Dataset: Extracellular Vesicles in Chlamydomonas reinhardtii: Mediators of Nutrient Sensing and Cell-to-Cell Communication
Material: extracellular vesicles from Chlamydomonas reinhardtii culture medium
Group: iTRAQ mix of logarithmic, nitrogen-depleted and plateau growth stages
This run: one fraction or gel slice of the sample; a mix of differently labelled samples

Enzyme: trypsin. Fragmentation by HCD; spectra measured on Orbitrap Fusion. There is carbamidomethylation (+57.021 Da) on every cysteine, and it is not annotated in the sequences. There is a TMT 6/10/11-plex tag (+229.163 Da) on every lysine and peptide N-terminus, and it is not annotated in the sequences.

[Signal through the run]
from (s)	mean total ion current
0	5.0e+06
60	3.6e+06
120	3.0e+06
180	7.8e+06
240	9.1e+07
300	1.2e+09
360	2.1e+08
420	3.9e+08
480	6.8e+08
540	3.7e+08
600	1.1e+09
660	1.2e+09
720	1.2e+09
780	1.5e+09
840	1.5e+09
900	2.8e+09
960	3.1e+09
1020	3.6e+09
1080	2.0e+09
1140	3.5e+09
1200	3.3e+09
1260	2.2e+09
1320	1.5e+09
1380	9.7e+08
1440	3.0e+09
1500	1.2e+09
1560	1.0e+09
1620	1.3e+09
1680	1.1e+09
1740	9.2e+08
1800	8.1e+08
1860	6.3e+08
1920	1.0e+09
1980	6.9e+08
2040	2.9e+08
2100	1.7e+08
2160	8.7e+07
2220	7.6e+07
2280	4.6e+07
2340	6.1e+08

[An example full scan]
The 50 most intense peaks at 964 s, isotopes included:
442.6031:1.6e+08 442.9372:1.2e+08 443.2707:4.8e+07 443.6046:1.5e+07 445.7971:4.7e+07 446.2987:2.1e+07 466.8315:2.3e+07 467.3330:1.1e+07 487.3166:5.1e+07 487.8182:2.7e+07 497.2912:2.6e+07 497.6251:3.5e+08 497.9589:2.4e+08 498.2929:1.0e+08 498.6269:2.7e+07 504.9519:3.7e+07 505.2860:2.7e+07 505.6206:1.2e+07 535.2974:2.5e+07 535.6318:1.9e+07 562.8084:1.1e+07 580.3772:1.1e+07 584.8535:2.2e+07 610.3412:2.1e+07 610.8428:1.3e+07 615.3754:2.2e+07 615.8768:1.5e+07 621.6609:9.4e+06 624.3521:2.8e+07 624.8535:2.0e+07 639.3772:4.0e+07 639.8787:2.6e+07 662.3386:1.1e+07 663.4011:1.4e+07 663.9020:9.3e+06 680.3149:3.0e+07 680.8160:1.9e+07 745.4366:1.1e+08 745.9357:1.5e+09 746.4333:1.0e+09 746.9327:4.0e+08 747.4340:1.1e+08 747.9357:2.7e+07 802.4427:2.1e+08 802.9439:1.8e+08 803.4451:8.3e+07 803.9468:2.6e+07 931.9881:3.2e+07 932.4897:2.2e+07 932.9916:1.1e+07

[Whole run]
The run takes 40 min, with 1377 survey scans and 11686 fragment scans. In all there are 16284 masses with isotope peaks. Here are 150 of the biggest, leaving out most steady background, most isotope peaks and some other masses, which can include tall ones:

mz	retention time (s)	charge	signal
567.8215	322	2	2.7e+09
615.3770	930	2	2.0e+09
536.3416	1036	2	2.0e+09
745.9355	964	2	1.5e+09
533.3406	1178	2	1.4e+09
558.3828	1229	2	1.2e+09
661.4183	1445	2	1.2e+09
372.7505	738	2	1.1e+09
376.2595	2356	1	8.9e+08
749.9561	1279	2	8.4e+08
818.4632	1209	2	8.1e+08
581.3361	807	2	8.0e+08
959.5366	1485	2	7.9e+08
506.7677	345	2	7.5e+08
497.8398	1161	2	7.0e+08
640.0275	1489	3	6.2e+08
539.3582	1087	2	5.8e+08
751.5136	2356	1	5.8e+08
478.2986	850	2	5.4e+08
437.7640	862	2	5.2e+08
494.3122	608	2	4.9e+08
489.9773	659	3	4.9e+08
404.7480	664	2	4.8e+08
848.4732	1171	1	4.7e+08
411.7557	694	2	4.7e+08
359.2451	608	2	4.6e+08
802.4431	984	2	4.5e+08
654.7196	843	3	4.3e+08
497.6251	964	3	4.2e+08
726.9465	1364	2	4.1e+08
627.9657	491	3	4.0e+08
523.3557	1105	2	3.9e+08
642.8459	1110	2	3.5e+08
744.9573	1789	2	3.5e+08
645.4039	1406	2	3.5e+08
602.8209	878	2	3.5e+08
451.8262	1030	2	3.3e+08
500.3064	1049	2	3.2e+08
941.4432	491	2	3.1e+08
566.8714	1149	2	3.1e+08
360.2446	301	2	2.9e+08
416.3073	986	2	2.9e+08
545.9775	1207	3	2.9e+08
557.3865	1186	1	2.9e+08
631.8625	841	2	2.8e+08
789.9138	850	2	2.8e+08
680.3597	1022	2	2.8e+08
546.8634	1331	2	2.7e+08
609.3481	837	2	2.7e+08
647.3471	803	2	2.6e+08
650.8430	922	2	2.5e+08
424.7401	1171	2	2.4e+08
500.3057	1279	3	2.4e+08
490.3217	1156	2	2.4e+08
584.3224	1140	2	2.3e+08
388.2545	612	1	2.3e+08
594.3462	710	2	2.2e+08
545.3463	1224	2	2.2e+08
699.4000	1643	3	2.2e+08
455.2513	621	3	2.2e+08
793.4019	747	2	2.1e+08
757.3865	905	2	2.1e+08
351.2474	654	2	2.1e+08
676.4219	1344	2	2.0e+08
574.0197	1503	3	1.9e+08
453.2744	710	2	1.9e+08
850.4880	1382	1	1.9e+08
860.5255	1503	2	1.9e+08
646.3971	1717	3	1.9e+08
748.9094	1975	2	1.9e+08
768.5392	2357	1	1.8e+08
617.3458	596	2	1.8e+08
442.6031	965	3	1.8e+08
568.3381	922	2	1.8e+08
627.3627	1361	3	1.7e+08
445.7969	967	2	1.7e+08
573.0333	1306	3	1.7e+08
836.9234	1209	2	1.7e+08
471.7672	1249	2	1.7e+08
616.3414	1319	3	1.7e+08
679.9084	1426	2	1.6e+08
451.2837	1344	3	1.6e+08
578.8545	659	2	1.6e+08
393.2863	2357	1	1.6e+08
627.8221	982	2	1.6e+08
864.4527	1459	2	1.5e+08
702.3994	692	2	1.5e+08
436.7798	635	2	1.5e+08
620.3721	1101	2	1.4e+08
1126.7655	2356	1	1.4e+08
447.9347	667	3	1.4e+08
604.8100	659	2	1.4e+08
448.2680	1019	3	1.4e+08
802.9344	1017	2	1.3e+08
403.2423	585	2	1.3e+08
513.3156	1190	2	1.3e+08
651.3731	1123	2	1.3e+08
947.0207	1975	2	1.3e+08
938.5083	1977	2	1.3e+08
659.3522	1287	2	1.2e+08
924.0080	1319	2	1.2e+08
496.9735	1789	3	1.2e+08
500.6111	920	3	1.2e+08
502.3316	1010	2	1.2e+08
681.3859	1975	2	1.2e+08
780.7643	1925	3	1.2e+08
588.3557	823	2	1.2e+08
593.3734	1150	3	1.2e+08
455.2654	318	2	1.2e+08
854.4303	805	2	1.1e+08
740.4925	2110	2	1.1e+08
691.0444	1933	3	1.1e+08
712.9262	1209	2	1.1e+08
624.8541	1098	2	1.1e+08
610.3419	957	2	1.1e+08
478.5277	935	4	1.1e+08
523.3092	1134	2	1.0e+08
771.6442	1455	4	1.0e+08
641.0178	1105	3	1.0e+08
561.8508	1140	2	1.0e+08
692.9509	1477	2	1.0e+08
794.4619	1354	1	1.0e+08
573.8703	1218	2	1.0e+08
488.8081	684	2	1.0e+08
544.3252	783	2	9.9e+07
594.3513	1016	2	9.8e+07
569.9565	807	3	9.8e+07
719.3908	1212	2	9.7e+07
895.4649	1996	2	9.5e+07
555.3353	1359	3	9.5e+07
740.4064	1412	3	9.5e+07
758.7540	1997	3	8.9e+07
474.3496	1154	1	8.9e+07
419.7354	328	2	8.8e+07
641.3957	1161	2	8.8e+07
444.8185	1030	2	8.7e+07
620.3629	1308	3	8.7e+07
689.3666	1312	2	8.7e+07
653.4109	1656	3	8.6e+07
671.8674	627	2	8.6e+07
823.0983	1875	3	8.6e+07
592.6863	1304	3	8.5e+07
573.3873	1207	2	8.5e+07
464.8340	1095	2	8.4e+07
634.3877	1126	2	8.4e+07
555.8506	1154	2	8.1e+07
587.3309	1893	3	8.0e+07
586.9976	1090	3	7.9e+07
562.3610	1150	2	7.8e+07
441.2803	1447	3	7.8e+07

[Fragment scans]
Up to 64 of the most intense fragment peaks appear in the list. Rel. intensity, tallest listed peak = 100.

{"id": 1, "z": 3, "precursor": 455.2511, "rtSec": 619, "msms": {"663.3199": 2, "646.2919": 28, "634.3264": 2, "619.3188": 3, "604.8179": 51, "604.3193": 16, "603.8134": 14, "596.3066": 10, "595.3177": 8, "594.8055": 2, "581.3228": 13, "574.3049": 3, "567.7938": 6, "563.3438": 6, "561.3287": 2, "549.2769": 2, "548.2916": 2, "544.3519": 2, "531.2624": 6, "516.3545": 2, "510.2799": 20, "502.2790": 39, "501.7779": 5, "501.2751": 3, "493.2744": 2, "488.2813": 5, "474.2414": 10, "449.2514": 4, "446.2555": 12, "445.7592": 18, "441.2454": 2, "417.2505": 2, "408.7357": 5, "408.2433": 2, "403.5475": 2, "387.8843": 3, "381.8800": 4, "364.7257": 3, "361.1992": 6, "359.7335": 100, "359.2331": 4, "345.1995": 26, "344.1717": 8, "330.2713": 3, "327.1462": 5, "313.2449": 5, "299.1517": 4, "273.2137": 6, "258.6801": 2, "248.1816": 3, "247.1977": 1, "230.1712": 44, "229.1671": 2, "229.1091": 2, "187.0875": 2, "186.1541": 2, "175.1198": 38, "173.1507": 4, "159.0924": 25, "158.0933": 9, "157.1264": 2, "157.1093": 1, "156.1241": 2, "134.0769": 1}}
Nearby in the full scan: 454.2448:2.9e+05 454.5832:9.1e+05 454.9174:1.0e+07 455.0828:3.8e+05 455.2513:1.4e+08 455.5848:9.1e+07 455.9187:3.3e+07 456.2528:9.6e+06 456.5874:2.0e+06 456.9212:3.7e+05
Proposed sequence: DEGDKWR (0.99)
Source protein: Glutathione S-transferase class-mu 26 kDa isozyme (P08515, Schistosoma japonicum)
Peak labels:
175.1198 y1
361.1992 y2
359.7335 y3^2+
417.2505 y4^2+
445.7592 y5^2+
510.2799 y6^2+
345.1995 b1
474.2414 b2
531.2624 b3
646.2919 b4
502.2790 b5^2+
595.3177 b6^2+
157.1093 y1-18
158.0933 y1-17
344.1717 y2-17
408.2433 y4-18^2+
408.7357 y4-17^2+
501.2751 y6-18^2+
493.2744 b5-18^2+
449.2514 parent-18^3+
159.0924 imm. W
230.1712 tag ion

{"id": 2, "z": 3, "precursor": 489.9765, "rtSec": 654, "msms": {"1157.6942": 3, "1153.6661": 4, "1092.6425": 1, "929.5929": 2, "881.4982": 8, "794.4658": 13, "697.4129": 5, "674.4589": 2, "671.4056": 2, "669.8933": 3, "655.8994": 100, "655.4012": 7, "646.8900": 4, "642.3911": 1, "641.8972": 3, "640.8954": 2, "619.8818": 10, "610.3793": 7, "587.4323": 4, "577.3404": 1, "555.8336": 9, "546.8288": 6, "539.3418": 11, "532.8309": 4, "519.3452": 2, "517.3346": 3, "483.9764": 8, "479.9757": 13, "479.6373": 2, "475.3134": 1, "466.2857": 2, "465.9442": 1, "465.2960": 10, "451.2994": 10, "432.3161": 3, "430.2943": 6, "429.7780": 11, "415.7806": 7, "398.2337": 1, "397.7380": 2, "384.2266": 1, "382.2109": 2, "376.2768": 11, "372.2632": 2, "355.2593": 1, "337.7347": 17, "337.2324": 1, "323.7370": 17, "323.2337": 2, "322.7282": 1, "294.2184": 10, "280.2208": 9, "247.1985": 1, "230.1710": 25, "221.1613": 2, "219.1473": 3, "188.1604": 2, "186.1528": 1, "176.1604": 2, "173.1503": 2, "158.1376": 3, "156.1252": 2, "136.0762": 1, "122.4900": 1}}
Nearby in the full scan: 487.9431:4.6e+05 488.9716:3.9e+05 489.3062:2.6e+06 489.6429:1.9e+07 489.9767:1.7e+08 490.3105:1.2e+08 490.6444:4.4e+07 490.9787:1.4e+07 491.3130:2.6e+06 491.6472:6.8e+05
Proposed sequence: KSPSAYK (0.99)
Source protein: Pherophorin-C2 protein (Q3HTK5)
Peak labels:
376.2768 y1
539.3418 y2
610.3793 y3
697.4129 y4
794.4658 y5
397.7380 y5^2+
881.4982 y6
587.4323 b1
294.2184 b1^2+
674.4589 b2
337.7347 b2^2+
429.7780 b4^2+
929.5929 b5
465.2960 b5^2+
1092.6425 b6
546.8288 b6^2+
483.9764 parent-18^3+
136.0762 imm. Y
230.1710 tag ion

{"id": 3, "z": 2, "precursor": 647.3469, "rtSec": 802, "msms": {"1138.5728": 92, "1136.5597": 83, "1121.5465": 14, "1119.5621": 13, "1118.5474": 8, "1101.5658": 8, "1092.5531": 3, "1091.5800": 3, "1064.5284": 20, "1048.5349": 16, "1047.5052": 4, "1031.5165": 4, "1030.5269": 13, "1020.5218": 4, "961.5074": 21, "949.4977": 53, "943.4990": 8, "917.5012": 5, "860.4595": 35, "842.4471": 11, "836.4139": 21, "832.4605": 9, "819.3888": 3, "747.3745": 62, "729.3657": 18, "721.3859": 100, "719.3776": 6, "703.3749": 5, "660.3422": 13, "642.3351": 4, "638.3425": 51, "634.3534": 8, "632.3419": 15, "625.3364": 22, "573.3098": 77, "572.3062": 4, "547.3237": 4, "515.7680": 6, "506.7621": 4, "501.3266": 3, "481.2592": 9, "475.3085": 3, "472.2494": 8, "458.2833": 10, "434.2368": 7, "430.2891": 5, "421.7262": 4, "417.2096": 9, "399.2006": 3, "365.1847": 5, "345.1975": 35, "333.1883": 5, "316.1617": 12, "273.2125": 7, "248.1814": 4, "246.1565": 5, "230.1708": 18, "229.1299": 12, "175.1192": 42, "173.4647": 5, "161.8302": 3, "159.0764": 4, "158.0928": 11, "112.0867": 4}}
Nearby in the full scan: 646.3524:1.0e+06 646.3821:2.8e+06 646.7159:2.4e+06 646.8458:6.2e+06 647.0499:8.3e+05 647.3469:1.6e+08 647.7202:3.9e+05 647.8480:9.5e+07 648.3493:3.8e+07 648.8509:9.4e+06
Proposed sequence: DLDSSITSAR (0.99)
Source protein: Uncharacterized protein (CHLRE_06g298500v5, A0A2K3DQR9)
Peak labels:
175.1192 y1
246.1565 y2
333.1883 y3
434.2368 y4
547.3237 y5
634.3534 y6
721.3859 y7
836.4139 y8
949.4977 y9
345.1975 b1
458.2833 b2
573.3098 b3
660.3422 b4
747.3745 b5
860.4595 b6
961.5074 b7
1048.5349 b8
158.0928 y1-17
229.1299 y2-17
316.1617 y3-17
417.2096 y4-17
703.3749 y7-18
819.3888 y8-17
642.3351 b4-18
729.3657 b5-18
842.4471 b6-18
943.4990 b7-18
1030.5269 b8-18
1101.5658 b9-18
430.2891 a2
719.3776 a5
832.4605 a6
638.3425 parent-18^2+
159.0764 internal-SA
112.0867 imm. R-17
230.1708 tag ion

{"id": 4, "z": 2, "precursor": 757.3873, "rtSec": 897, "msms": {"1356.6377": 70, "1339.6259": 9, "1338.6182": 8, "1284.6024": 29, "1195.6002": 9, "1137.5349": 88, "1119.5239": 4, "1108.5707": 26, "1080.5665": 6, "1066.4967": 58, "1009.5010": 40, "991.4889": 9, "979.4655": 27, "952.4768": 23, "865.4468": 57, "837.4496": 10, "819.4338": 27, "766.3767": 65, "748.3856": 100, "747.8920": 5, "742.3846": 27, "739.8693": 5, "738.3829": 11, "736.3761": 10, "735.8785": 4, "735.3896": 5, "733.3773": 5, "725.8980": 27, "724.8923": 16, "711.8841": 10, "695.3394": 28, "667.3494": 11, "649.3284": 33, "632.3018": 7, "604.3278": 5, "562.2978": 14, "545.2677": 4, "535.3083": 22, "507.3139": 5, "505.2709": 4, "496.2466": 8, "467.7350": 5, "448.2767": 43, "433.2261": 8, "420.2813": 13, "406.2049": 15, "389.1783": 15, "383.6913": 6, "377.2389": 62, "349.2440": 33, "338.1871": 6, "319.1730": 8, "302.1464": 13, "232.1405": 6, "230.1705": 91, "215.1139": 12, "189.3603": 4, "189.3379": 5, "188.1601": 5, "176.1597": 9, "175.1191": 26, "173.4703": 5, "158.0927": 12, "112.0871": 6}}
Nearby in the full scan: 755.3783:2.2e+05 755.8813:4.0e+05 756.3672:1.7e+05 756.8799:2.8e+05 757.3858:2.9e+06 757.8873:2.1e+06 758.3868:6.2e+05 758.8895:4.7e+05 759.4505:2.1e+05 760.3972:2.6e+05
Proposed sequence: FASCAVSGVSSGR (0.99)
Source protein: Uncharacterized protein (CHLRE_18g750047v5, A0A2K3CNK7)
Peak labels:
175.1191 y1
232.1405 y2
319.1730 y3
406.2049 y4
505.2709 y5
562.2978 y6
649.3284 y7
819.4338 y9
979.4655 y10
1066.4967 y11
1137.5349 y12
377.2389 b1
448.2767 b2
535.3083 b3
695.3394 b4
766.3767 b5
865.4468 b6
952.4768 b7
1009.5010 b8
1108.5707 b9
1195.6002 b10
158.0927 y1-17
215.1139 y2-17
302.1464 y3-17
389.1783 y4-17
545.2677 y6-17
632.3018 y7-17
1119.5239 y12-18
991.4889 b8-18
349.2440 a1
420.2813 a2
507.3139 a3
667.3494 a4
738.3829 a5
837.4496 a6
1080.5665 a9
112.0871 imm. R-17
230.1705 tag ion

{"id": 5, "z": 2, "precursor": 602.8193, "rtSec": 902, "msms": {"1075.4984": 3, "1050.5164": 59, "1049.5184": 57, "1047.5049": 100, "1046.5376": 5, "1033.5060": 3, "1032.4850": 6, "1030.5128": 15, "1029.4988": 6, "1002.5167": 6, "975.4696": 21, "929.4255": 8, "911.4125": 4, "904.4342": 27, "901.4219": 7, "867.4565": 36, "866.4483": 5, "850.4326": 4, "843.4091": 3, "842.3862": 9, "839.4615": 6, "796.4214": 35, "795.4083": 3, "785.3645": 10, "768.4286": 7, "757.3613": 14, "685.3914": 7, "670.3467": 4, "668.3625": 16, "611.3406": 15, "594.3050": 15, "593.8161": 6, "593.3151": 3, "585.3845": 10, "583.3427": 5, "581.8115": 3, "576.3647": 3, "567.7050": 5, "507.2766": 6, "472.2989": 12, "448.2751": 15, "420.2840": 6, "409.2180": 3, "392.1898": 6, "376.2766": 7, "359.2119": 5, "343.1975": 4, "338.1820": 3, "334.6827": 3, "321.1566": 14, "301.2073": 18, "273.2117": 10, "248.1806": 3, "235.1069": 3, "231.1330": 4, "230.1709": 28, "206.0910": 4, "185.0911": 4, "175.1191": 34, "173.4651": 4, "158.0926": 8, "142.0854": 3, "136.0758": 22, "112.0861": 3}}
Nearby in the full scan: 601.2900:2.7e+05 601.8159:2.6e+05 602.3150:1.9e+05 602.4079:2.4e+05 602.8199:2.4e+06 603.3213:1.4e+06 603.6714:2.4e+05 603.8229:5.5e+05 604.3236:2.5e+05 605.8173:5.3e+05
Proposed sequence: AFYGQAYR (0.99)
Source protein: Uncharacterized protein (CHLRE_07g321400v5, A0A2K3DJ22)
Peak labels:
175.1191 y1
338.1820 y2
409.2180 y3
594.3050 y5
757.3613 y6
904.4342 y7
301.2073 b1
448.2751 b2
611.3406 b3
668.3625 b4
796.4214 b5
867.4565 b6
1030.5128 b7
158.0926 y1-17
321.1566 y2-17
392.1898 y3-17
850.4326 b6-17
273.2117 a1
420.2840 a2
583.3427 a3
768.4286 a5
839.4615 a6
593.8161 parent-18^2+
235.1069 internal-AY
112.0861 imm. R-17
136.0758 imm. Y
230.1709 tag ion

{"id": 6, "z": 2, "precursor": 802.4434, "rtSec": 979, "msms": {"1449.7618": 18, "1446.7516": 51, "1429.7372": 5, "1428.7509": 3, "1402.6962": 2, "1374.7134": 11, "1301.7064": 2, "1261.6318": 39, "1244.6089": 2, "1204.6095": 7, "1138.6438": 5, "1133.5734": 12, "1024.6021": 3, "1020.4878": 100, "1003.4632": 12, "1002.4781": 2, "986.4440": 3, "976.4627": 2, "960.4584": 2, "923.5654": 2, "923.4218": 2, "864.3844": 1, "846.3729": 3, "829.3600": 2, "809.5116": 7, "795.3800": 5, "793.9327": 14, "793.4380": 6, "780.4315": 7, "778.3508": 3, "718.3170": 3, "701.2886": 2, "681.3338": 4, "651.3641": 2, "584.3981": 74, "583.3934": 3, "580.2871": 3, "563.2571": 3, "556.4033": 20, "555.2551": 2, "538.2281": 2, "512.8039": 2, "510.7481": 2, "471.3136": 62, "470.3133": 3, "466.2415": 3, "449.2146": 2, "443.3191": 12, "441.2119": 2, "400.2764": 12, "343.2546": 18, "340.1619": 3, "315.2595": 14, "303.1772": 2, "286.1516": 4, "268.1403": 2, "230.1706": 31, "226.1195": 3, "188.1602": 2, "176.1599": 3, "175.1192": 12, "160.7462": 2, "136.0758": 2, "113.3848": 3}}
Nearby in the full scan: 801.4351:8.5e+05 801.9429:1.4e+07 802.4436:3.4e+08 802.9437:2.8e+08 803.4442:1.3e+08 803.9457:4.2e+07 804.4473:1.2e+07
Proposed sequence: LGAIPQNTNYQR (0.99)
Source protein: Cell wall glycoprotein GP2 (gp2, A1KR25)
Peak labels:
175.1192 y1
303.1772 y2
466.2415 y3
580.2871 y4
681.3338 y5
795.3800 y6
1020.4878 y8
510.7481 y8^2+
1133.5734 y9
1204.6095 y10
1261.6318 y11
343.2546 b1
400.2764 b2
471.3136 b3
584.3981 b4
809.5116 b6
1024.6021 b8
1138.6438 b9
1301.7064 b10
286.1516 y2-17
449.2146 y3-17
563.2571 y4-17
778.3508 y6-17
1002.4781 y8-18
1003.4632 y8-17
1244.6089 y11-17
315.2595 a1
443.3191 a3
556.4033 a4
793.4380 parent-18^2+
793.9327 parent-17^2+
226.1195 internal-PQ
340.1619 internal-PQN
441.2119 internal-PQNT
555.2551 internal-PQNTN
718.3170 internal-PQNTNY
136.0758 imm. Y
230.1706 tag ion

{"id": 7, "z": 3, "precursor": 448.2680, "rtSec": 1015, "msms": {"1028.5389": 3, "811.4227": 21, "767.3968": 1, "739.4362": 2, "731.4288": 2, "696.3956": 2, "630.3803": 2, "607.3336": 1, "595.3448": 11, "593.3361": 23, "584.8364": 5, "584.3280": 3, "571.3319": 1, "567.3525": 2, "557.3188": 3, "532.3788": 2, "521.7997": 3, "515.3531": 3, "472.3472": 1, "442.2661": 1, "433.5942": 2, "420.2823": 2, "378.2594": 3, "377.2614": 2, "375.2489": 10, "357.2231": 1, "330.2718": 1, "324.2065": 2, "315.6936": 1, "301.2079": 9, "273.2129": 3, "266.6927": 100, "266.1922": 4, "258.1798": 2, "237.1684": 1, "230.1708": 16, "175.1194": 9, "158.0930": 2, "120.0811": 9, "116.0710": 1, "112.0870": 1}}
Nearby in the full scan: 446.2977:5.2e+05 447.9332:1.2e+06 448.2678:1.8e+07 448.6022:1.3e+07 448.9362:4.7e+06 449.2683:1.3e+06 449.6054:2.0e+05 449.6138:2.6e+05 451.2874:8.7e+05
Proposed sequence: AFFTDKR (0.98)
Source protein: Uncharacterized protein (CHLRE_07g349200v5, A0A2K3DL49)
Peak labels:
175.1194 y1
532.3788 y2
266.6927 y2^2+
324.2065 y3^2+
521.7997 y6^2+
301.2079 b1
595.3448 b3
696.3956 b4
811.4227 b5
158.0930 y1-17
515.3531 y2-17
258.1798 y2-17^2+
630.3803 y3-17
315.6936 y3-17^2+
731.4288 y4-17
273.2129 a1
420.2823 a2
567.3525 a3
442.2661 parent-18^3+
112.0870 imm. R-17
120.0811 imm. F
230.1708 tag ion

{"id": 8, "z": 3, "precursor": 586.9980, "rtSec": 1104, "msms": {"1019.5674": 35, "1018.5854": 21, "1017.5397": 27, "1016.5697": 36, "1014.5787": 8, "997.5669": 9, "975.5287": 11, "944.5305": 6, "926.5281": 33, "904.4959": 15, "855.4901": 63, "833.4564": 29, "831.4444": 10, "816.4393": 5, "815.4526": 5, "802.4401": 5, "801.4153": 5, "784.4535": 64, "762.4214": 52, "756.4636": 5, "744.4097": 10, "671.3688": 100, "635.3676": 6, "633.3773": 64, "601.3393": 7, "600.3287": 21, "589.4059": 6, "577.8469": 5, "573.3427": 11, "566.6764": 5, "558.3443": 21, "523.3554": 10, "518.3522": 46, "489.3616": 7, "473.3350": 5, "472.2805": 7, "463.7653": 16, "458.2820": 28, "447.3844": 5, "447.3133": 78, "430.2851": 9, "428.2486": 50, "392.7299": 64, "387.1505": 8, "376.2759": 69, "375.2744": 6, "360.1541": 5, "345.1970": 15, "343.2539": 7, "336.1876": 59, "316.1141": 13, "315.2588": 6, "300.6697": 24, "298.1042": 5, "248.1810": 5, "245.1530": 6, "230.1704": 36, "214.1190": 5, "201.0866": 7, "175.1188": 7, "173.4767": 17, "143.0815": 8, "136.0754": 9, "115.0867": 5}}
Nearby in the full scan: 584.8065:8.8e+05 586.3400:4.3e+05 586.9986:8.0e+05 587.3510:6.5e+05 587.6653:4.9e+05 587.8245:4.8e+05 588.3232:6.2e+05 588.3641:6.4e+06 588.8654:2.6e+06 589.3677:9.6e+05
Proposed sequence: QNQALAAAEDAAK (0.99)
Source protein: Polycystin cation channel PKD1/PKD2 domain-containing protein (CHLRE_17g715300v5, A0A2K3CPX6)
Peak labels:
376.2759 y1
447.3133 y2
518.3522 y3
633.3773 y4
762.4214 y5
833.4564 y6
904.4959 y7
975.5287 y8
600.3287 b3
671.3688 b4
784.4535 b5
855.4901 b6
926.5281 b7
997.5669 b8
430.2851 y2-17
744.4097 y5-18
815.4526 y6-18
816.4393 y6-17
756.4636 a5
115.0867 internal-AA-28
143.0815 internal-AA
201.0866 internal-AE
214.1190 internal-AAA
298.1042 internal-AED-18
316.1141 internal-AED
387.1505 internal-AAED
230.1704 tag ion

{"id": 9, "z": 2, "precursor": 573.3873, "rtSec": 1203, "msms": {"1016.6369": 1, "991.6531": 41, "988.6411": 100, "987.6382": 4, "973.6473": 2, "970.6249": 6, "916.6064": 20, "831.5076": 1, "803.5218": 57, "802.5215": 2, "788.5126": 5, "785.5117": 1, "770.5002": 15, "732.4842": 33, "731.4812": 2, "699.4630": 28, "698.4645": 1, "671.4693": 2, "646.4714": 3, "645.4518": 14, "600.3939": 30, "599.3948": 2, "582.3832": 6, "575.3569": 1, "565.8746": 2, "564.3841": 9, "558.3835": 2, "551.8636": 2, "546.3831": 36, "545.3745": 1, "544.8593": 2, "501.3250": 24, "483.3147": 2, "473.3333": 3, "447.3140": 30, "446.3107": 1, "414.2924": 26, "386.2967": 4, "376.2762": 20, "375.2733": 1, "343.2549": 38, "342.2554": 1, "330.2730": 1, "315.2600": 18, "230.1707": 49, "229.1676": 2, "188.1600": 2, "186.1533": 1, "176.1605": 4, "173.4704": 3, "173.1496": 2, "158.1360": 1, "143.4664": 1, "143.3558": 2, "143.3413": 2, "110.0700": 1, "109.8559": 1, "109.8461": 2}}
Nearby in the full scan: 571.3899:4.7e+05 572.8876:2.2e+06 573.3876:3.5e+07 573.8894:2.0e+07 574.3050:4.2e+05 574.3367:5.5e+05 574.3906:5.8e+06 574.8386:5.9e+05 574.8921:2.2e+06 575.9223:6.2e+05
Proposed sequence: LASVVAK (0.99)
Source protein: 60S ribosomal protein L13a (CHLRE_12g532550v5, A0A2K3D4X3)
Peak labels:
376.2762 y1
447.3140 y2
546.3831 y3
645.4518 y4
732.4842 y5
803.5218 y6
343.2549 b1
414.2924 b2
501.3250 b3
600.3939 b4
699.4630 b5
770.5002 b6
785.5117 y6-18
483.3147 b3-18
582.3832 b4-18
315.2600 a1
386.2967 a2
473.3333 a3
671.4693 a5
564.3841 parent-18^2+
230.1707 tag ion

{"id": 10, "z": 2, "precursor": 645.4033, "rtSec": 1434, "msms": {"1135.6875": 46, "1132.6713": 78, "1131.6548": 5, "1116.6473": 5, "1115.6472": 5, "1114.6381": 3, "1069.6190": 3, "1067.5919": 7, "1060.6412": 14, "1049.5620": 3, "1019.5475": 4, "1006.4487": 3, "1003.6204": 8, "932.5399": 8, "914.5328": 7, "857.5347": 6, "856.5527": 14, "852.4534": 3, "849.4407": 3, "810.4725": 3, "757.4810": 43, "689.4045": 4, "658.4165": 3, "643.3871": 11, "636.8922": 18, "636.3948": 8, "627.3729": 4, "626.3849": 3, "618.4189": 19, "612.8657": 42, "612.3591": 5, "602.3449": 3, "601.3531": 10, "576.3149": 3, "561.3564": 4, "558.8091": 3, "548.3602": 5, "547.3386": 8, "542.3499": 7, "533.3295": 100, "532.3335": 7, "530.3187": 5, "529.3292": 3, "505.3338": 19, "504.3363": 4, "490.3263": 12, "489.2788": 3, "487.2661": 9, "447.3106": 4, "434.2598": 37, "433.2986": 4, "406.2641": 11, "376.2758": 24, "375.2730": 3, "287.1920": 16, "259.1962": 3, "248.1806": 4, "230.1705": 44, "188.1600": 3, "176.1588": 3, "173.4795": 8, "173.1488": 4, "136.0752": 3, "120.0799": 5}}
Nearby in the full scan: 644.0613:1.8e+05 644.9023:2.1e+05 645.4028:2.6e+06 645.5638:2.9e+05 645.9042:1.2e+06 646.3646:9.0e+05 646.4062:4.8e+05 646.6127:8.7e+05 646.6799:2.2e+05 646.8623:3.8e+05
Proposed sequence: GFVIPGNK (0.99)
Source protein: Hydroxyproline-rich cell wall protein (CHLRE_16g693600v5, A0A2K3CSD7)
Peak labels:
376.2758 y1
490.3263 y2
547.3386 y3
757.4810 y5
856.5527 y6
1003.6204 y7
287.1920 b1
434.2598 b2
533.3295 b3
914.5328 b7
529.3292 y3-18
530.3187 y3-17
626.3849 y4-18
627.3729 y4-17
259.1962 a1
406.2641 a2
505.3338 a3
636.3948 parent-18^2+
636.8922 parent-17^2+
120.0799 imm. F
230.1705 tag ion

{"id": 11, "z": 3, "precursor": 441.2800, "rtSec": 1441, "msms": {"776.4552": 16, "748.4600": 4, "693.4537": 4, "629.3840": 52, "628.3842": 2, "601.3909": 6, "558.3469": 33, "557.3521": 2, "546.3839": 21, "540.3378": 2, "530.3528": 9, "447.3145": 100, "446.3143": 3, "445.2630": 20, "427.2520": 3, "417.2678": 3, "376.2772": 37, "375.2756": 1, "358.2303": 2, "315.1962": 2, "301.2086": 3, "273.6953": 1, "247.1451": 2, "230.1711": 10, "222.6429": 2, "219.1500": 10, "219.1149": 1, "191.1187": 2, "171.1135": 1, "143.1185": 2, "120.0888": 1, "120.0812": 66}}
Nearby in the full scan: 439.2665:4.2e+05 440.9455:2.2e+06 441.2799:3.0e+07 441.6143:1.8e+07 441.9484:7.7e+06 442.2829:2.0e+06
Proposed sequence: AGSLAFVAK (0.99)
Source protein: Uncharacterized protein (CHLRE_09g392867v5, A0A2K3DCH9)
Peak labels:
376.2772 y1
447.3145 y2
546.3839 y3
273.6953 y3^2+
693.4537 y4
301.2086 b1
358.2303 b2
445.2630 b3
558.3469 b4
629.3840 b5
776.4552 b6
427.2520 b3-18
540.3378 b4-18
417.2678 a3
530.3528 a4
601.3909 a5
748.4600 a6
143.1185 internal-VA-28
171.1135 internal-VA
191.1187 internal-AF-28
219.1149 internal-AF
219.1500 internal-FV-28
247.1451 internal-FV
120.0812 imm. F
230.1711 tag ion

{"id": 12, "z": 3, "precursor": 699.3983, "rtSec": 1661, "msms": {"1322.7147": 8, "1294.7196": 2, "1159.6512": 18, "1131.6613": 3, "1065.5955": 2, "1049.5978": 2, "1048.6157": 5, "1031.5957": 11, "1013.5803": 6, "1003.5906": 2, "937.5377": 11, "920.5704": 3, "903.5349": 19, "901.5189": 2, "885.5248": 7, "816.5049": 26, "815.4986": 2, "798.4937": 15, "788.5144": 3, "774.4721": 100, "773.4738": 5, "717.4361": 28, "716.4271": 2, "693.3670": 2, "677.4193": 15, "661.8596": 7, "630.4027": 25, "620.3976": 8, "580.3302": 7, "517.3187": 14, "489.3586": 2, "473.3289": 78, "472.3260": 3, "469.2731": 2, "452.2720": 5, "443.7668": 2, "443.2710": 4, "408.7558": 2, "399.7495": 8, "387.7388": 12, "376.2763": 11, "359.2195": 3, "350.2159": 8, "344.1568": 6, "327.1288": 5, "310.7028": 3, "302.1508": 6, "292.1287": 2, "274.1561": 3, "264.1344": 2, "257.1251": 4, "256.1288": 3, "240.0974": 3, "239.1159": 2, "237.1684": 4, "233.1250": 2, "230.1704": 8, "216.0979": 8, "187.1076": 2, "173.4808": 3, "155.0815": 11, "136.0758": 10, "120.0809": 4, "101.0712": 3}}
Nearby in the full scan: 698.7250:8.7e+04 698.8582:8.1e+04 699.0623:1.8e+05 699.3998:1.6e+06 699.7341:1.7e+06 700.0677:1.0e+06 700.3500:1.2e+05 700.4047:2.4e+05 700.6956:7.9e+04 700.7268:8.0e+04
Proposed sequence: TSVISVSQQYPGFPK (0.99)
Source protein: FAS1 domain-containing protein (CHLRE_09g394200v5, A0A2K3DDA0)
Peak labels:
376.2763 y1
473.3289 y2
237.1684 y2^2+
620.3976 y3
310.7028 y3^2+
677.4193 y4
774.4721 y5
387.7388 y5^2+
937.5377 y6
469.2731 y6^2+
1065.5955 y7
517.3187 b3
630.4027 b4
717.4361 b5
816.5049 b6
903.5349 b7
1031.5957 b8
1159.6512 b9
1322.7147 b10
798.4937 b6-18
885.5248 b7-18
1013.5803 b8-18
788.5144 a6
1131.6613 a9
1294.7196 a10
155.0815 internal-PG
187.1076 internal-SV
216.0979 internal-SQ
257.1251 internal-QQ
264.1344 internal-QY-28
292.1287 internal-QY
302.1508 internal-PGF
344.1568 internal-SQQ
101.0712 imm. Q
120.0809 imm. F
136.0758 imm. Y
230.1704 tag ion

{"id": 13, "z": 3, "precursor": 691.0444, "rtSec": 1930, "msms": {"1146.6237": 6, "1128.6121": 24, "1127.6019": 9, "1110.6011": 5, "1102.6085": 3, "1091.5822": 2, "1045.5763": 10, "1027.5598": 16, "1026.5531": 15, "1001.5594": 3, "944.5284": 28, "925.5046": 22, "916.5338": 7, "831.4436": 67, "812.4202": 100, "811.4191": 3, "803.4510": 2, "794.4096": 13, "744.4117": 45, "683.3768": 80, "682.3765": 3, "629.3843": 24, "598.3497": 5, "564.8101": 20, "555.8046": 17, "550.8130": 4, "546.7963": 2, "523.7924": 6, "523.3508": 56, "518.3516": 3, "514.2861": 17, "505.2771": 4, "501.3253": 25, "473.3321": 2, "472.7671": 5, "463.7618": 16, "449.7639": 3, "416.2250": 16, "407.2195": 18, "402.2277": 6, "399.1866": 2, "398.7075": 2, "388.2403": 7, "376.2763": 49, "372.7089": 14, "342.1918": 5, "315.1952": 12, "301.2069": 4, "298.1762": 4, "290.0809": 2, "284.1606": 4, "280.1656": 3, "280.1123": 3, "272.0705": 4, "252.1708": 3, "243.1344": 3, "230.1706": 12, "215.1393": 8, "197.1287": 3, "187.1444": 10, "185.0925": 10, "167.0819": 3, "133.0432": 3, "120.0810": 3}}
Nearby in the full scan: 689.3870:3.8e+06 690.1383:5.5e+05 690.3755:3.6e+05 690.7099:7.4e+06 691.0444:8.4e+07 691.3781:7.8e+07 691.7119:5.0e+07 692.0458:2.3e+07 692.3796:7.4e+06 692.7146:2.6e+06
Proposed sequence: ASLQDSLTTIECFK (0.99)
Source protein: Uncharacterized protein (CHLRE_12g554100v5, A0A2K3D5Y3)
Peak labels:
376.2763 y1
523.3508 y2
683.3768 y3
342.1918 y3^2+
812.4202 y4
925.5046 y5
1026.5531 y6
1127.6019 y7
301.2069 b1
388.2403 b2
501.3253 b3
629.3843 b4
744.4117 b5
831.4436 b6
944.5284 b7
1045.5763 b8
1146.6237 b9
794.4096 y4-18
1027.5598 b8-18
1128.6121 b9-18
473.3321 a3
803.4510 a6
916.5338 a7
187.1444 internal-LT-28
197.1287 internal-LT-18
215.1393 internal-LT
243.1344 internal-IE
272.0705 internal-EC-18
290.0809 internal-EC
120.0810 imm. F
133.0432 imm. C(cam)
230.1706 tag ion

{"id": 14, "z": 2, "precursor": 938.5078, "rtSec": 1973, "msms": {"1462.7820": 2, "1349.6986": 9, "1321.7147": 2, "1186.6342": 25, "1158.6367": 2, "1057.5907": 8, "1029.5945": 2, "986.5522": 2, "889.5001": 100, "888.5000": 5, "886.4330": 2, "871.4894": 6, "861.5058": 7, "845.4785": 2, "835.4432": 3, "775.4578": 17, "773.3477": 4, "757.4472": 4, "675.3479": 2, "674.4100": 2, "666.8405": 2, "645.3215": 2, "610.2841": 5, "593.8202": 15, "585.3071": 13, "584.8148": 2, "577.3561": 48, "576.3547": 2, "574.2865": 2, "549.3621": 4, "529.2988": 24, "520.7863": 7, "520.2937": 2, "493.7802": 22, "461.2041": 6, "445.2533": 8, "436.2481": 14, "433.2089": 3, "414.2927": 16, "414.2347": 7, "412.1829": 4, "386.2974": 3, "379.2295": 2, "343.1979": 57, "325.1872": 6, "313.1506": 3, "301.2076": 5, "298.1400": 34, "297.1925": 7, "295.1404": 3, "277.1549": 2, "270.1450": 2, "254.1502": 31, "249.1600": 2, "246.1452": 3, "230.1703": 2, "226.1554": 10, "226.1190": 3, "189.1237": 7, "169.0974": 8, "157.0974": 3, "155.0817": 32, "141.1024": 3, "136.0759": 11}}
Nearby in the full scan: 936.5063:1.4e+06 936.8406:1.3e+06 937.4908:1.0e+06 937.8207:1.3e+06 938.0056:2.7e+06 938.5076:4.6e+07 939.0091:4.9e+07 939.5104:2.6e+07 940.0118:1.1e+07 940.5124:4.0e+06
Proposed sequence: AIYPTNPAEYLAPGVA (0.99)
Source protein: Flagellar associated protein (CHLRE_12g544450v5, A0A2K3D6N5)
Peak labels:
189.1237 y2
246.1452 y3
343.1979 y4
414.2347 y5
301.2076 b1
414.2927 b2
577.3561 b3
674.4100 b4
775.4578 b5
889.5001 b6
986.5522 b7
1057.5907 b8
1186.6342 b9
1349.6986 b10
1462.7820 b11
325.1872 y4-18
757.4472 b5-18
871.4894 b6-18
386.2974 a2
549.3621 a3
861.5058 a6
1029.5945 a8
1158.6367 a9
141.1024 internal-PA-28
155.0817 internal-PG
157.0974 internal-GV
169.0974 internal-PA
226.1190 internal-APG
249.1600 internal-IY-28
254.1502 internal-PGV
277.1549 internal-IY
295.1404 internal-PTN-18
298.1400 internal-PAE
313.1506 internal-PTN
412.1829 internal-NPAE
461.2041 internal-PAEY
574.2865 internal-PAEYL
610.2841 internal-PTNPAE
645.3215 internal-PAEYLA
136.0759 imm. Y
230.1703 tag ion

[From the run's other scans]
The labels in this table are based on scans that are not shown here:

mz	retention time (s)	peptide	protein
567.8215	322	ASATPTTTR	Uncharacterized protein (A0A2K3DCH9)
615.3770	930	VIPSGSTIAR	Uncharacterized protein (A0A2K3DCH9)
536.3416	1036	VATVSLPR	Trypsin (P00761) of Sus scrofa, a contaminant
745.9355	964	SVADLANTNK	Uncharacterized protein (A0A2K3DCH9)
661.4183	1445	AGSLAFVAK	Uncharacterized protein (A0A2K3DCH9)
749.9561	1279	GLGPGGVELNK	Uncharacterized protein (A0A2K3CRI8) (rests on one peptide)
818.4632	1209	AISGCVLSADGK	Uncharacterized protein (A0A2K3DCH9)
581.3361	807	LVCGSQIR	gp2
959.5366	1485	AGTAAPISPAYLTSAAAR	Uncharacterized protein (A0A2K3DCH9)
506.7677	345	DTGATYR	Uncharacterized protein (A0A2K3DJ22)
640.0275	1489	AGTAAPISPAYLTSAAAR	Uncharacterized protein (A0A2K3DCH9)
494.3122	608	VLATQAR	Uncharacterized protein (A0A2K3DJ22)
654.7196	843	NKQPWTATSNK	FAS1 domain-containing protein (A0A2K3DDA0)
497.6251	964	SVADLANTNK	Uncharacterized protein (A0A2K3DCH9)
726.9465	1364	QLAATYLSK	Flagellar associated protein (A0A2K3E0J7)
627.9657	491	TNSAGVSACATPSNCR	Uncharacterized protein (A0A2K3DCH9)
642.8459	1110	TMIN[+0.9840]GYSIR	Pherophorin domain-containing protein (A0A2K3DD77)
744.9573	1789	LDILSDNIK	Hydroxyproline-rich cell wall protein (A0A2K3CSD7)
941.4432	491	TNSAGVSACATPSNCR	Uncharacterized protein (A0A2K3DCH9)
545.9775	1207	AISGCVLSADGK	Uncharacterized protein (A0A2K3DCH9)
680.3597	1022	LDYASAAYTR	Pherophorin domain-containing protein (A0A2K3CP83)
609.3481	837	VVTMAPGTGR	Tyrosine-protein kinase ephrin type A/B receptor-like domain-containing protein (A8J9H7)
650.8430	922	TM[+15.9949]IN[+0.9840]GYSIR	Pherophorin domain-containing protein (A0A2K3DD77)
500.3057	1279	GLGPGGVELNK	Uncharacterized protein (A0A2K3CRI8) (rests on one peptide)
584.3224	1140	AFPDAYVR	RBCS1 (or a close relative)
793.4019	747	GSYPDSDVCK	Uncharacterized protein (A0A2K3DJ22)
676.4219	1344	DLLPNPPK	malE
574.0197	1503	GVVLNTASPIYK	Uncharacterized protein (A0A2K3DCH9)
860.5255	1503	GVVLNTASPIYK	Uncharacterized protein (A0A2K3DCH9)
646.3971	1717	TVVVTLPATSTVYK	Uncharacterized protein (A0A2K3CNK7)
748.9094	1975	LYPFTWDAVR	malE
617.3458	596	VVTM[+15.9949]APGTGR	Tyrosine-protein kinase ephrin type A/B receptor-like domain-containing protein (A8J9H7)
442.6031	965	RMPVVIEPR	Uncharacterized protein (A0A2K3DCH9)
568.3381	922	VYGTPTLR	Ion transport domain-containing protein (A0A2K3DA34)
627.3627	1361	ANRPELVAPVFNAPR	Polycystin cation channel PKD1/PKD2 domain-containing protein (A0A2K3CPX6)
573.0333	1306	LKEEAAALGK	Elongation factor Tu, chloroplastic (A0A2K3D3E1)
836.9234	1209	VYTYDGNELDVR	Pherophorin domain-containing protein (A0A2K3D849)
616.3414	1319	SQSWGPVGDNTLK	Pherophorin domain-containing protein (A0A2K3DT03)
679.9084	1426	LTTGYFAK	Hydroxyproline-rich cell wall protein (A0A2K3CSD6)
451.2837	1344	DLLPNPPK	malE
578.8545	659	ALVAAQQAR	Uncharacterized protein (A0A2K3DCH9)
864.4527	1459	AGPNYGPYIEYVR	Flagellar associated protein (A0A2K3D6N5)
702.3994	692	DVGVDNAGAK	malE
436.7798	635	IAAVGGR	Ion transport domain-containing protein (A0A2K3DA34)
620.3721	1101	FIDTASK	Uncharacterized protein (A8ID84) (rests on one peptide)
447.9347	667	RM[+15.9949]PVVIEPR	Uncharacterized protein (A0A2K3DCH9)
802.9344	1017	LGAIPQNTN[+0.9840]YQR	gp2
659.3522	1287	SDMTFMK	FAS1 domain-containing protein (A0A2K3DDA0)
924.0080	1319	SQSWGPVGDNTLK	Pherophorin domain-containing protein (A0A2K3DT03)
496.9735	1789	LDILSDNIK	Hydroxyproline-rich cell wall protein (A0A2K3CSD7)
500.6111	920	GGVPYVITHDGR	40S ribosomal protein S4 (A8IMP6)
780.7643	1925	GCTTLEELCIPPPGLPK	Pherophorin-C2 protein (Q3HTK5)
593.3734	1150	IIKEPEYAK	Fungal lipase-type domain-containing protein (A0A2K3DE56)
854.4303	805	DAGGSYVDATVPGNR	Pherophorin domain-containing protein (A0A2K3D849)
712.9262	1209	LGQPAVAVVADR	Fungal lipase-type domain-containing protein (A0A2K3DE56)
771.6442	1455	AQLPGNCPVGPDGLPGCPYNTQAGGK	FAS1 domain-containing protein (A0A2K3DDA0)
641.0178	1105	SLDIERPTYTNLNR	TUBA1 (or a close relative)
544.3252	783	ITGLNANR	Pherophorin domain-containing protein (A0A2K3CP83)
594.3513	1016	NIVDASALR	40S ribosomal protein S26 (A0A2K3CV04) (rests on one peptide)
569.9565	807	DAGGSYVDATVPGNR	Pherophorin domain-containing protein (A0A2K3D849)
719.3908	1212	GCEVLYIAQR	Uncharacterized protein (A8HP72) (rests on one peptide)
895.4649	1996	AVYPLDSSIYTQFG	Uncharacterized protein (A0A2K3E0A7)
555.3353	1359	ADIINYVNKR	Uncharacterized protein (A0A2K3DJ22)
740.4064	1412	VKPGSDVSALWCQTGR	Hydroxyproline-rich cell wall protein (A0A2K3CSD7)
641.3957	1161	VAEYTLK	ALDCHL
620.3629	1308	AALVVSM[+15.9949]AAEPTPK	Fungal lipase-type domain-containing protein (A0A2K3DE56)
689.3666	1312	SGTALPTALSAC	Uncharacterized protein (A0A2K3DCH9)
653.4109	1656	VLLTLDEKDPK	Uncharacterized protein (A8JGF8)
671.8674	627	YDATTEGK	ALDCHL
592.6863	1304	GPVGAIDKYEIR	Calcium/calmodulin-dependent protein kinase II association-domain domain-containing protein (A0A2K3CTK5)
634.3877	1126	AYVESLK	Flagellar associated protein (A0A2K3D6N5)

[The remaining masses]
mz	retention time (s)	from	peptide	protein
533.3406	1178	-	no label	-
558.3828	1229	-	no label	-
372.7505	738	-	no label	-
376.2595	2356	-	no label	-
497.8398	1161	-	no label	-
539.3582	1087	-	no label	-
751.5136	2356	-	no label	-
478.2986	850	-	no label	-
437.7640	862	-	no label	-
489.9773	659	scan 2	KSPSAYK	Pherophorin-C2 protein (Q3HTK5)
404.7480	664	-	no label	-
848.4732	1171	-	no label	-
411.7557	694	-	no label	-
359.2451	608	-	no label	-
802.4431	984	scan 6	LGAIPQNTNYQR	gp2
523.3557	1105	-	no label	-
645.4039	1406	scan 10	GFVIPGNK	Hydroxyproline-rich cell wall protein (A0A2K3CSD7)
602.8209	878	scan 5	AFYGQAYR	Uncharacterized protein (A0A2K3DJ22)
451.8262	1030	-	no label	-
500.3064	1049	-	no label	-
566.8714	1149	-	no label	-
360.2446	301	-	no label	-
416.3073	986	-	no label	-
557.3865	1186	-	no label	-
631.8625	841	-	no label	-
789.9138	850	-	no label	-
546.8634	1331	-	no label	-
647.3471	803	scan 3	DLDSSITSAR	Uncharacterized protein (A0A2K3DQR9)
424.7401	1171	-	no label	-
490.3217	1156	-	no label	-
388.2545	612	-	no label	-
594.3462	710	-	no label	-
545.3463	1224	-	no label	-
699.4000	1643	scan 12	TSVISVSQQYPGFPK	FAS1 domain-containing protein (A0A2K3DDA0)
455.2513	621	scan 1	DEGDKWR	Glutathione S-transferase class-mu 26 kDa isozyme (P08515)
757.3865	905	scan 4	FASCAVSGVSSGR	Uncharacterized protein (A0A2K3CNK7)
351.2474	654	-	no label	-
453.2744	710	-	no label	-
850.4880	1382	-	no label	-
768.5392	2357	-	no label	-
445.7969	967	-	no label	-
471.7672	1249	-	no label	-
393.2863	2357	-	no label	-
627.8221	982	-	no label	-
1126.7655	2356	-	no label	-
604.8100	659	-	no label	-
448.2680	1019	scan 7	AFFTDKR	Uncharacterized protein (A0A2K3DL49)
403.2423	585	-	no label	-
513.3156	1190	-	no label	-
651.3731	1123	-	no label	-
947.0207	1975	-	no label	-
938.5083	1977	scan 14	AIYPTNPAEYLAPGVA	Flagellar associated protein (A0A2K3D6N5)
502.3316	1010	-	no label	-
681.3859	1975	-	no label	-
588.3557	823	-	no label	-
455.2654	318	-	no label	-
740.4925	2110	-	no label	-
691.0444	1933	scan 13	ASLQDSLTTIECFK	Uncharacterized protein (A0A2K3D5Y3)
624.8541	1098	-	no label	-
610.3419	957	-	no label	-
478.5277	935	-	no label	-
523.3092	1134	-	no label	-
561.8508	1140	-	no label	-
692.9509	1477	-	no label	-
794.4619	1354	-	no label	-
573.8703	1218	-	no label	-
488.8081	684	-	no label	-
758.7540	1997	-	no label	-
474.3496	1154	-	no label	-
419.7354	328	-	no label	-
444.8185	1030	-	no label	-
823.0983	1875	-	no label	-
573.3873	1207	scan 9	LASVVAK	60S ribosomal protein L13a (A0A2K3D4X3)
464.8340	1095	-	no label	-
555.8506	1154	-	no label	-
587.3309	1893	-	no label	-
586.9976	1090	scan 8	QNQALAAAEDAAK	Polycystin cation channel PKD1/PKD2 domain-containing protein (A0A2K3CPX6)
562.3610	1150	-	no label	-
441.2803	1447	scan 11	AGSLAFVAK	Uncharacterized protein (A0A2K3DCH9)

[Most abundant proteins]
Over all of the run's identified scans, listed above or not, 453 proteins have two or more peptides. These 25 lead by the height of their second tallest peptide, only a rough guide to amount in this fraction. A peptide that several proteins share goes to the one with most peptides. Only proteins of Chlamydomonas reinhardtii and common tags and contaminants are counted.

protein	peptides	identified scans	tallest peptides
Uncharacterized protein (CHLRE_09g392867v5, A0A2K3DCH9)	107	230	2.7e+09 2.0e+09 1.5e+09
Uncharacterized protein (CHLRE_07g321400v5, A0A2K3DJ22)	22	49	7.5e+08 4.9e+08 3.5e+08
Cell wall glycoprotein GP2 (gp2, A1KR25)	21	42	8.0e+08 4.5e+08 4.1e+07
Hydroxyproline-rich cell wall protein (CHLRE_16g693600v5, A0A2K3CSD7)	5	23	3.5e+08 3.5e+08 9.5e+07
FAS1 domain-containing protein (CHLRE_09g394200v5, A0A2K3DDA0)	18	46	4.3e+08 2.2e+08 1.2e+08
Uncharacterized protein (CHLRE_18g750047v5, A0A2K3CNK7)	31	50	2.1e+08 1.9e+08 6.3e+07
Maltose/maltodextrin-binding periplasmic protein (malE, P0AEX9, Escherichia coli)	17	46	2.0e+08 1.9e+08 1.5e+08
Ion transport domain-containing protein (CHLRE_10g434600v5, A0A2K3DA34)	20	33	1.8e+08 1.5e+08 5.1e+07
Flagellar associated protein (CHLRE_12g544450v5, A0A2K3D6N5)	5	15	1.5e+08 1.3e+08 8.4e+07
Pherophorin-C2 protein (Q3HTK5)	9	24	4.9e+08 1.2e+08 1.3e+07
Fungal lipase-type domain-containing protein (CHLRE_09g390615v5, A0A2K3DE56)	13	23	1.2e+08 1.1e+08 8.7e+07
Pherophorin domain-containing protein (CHLRE_11g468359v5, A0A2K3D849)	5	12	1.7e+08 1.1e+08 6.7e+06
Pherophorin domain-containing protein (CHLRE_17g705500v5, A0A2K3CP83)	6	7	2.8e+08 9.9e+07 4.8e+06
Fructose-bisphosphate aldolase 1, chloroplastic (ALDCHL, Q42690)	4	8	8.8e+07 8.6e+07 9.1e+06
Polycystin cation channel PKD1/PKD2 domain-containing protein (CHLRE_17g715300v5, A0A2K3CPX6)	9	23	1.7e+08 7.9e+07 2.9e+07
Tyrosine-protein kinase ephrin type A/B receptor-like domain-containing protein (CHLRE_16g650600v5, A8J9H7)	18	38	2.7e+08 7.7e+07 7.6e+07
40S ribosomal protein S3 (CHLRE_02g102250v5, A0A2K3E2C7)	3	5	7.7e+07 7.4e+07 5.2e+07
Trypsin (P00761, Sus scrofa), a common contaminant	4	17	2.0e+09 6.9e+07 5.5e+07
Elongation factor Tu, chloroplastic (CHLRE_12g498600v5, A0A2K3D3E1)	11	18	1.7e+08 6.7e+07 3.4e+07
Fibrocystin-L (CHLRE_07g340450v5, A0A2K3DKH4)	16	33	5.8e+07 5.5e+07 4.1e+07
FAS1 domain-containing protein (CHLRE_06g278170v5, A0A2K3DP33)	7	11	5.6e+07 5.5e+07 5.3e+07
Uncharacterized protein (CHLRE_07g349200v5, A0A2K3DL49)	2	4	1.4e+08 5.3e+07
Hydroxyproline-rich cell wall protein (CHLRE_16g693601v5, A0A2K3CSD6)	3	7	1.6e+08 5.0e+07 1.5e+05
Glutathione S-transferase class-mu 26 kDa isozyme (P08515, Schistosoma japonicum)	6	15	2.2e+08 4.1e+07 4.7e+06
Pherophorin domain-containing protein (CHLRE_11g468800v5, A0A2K3D874)	2	6	4.1e+07 3.8e+07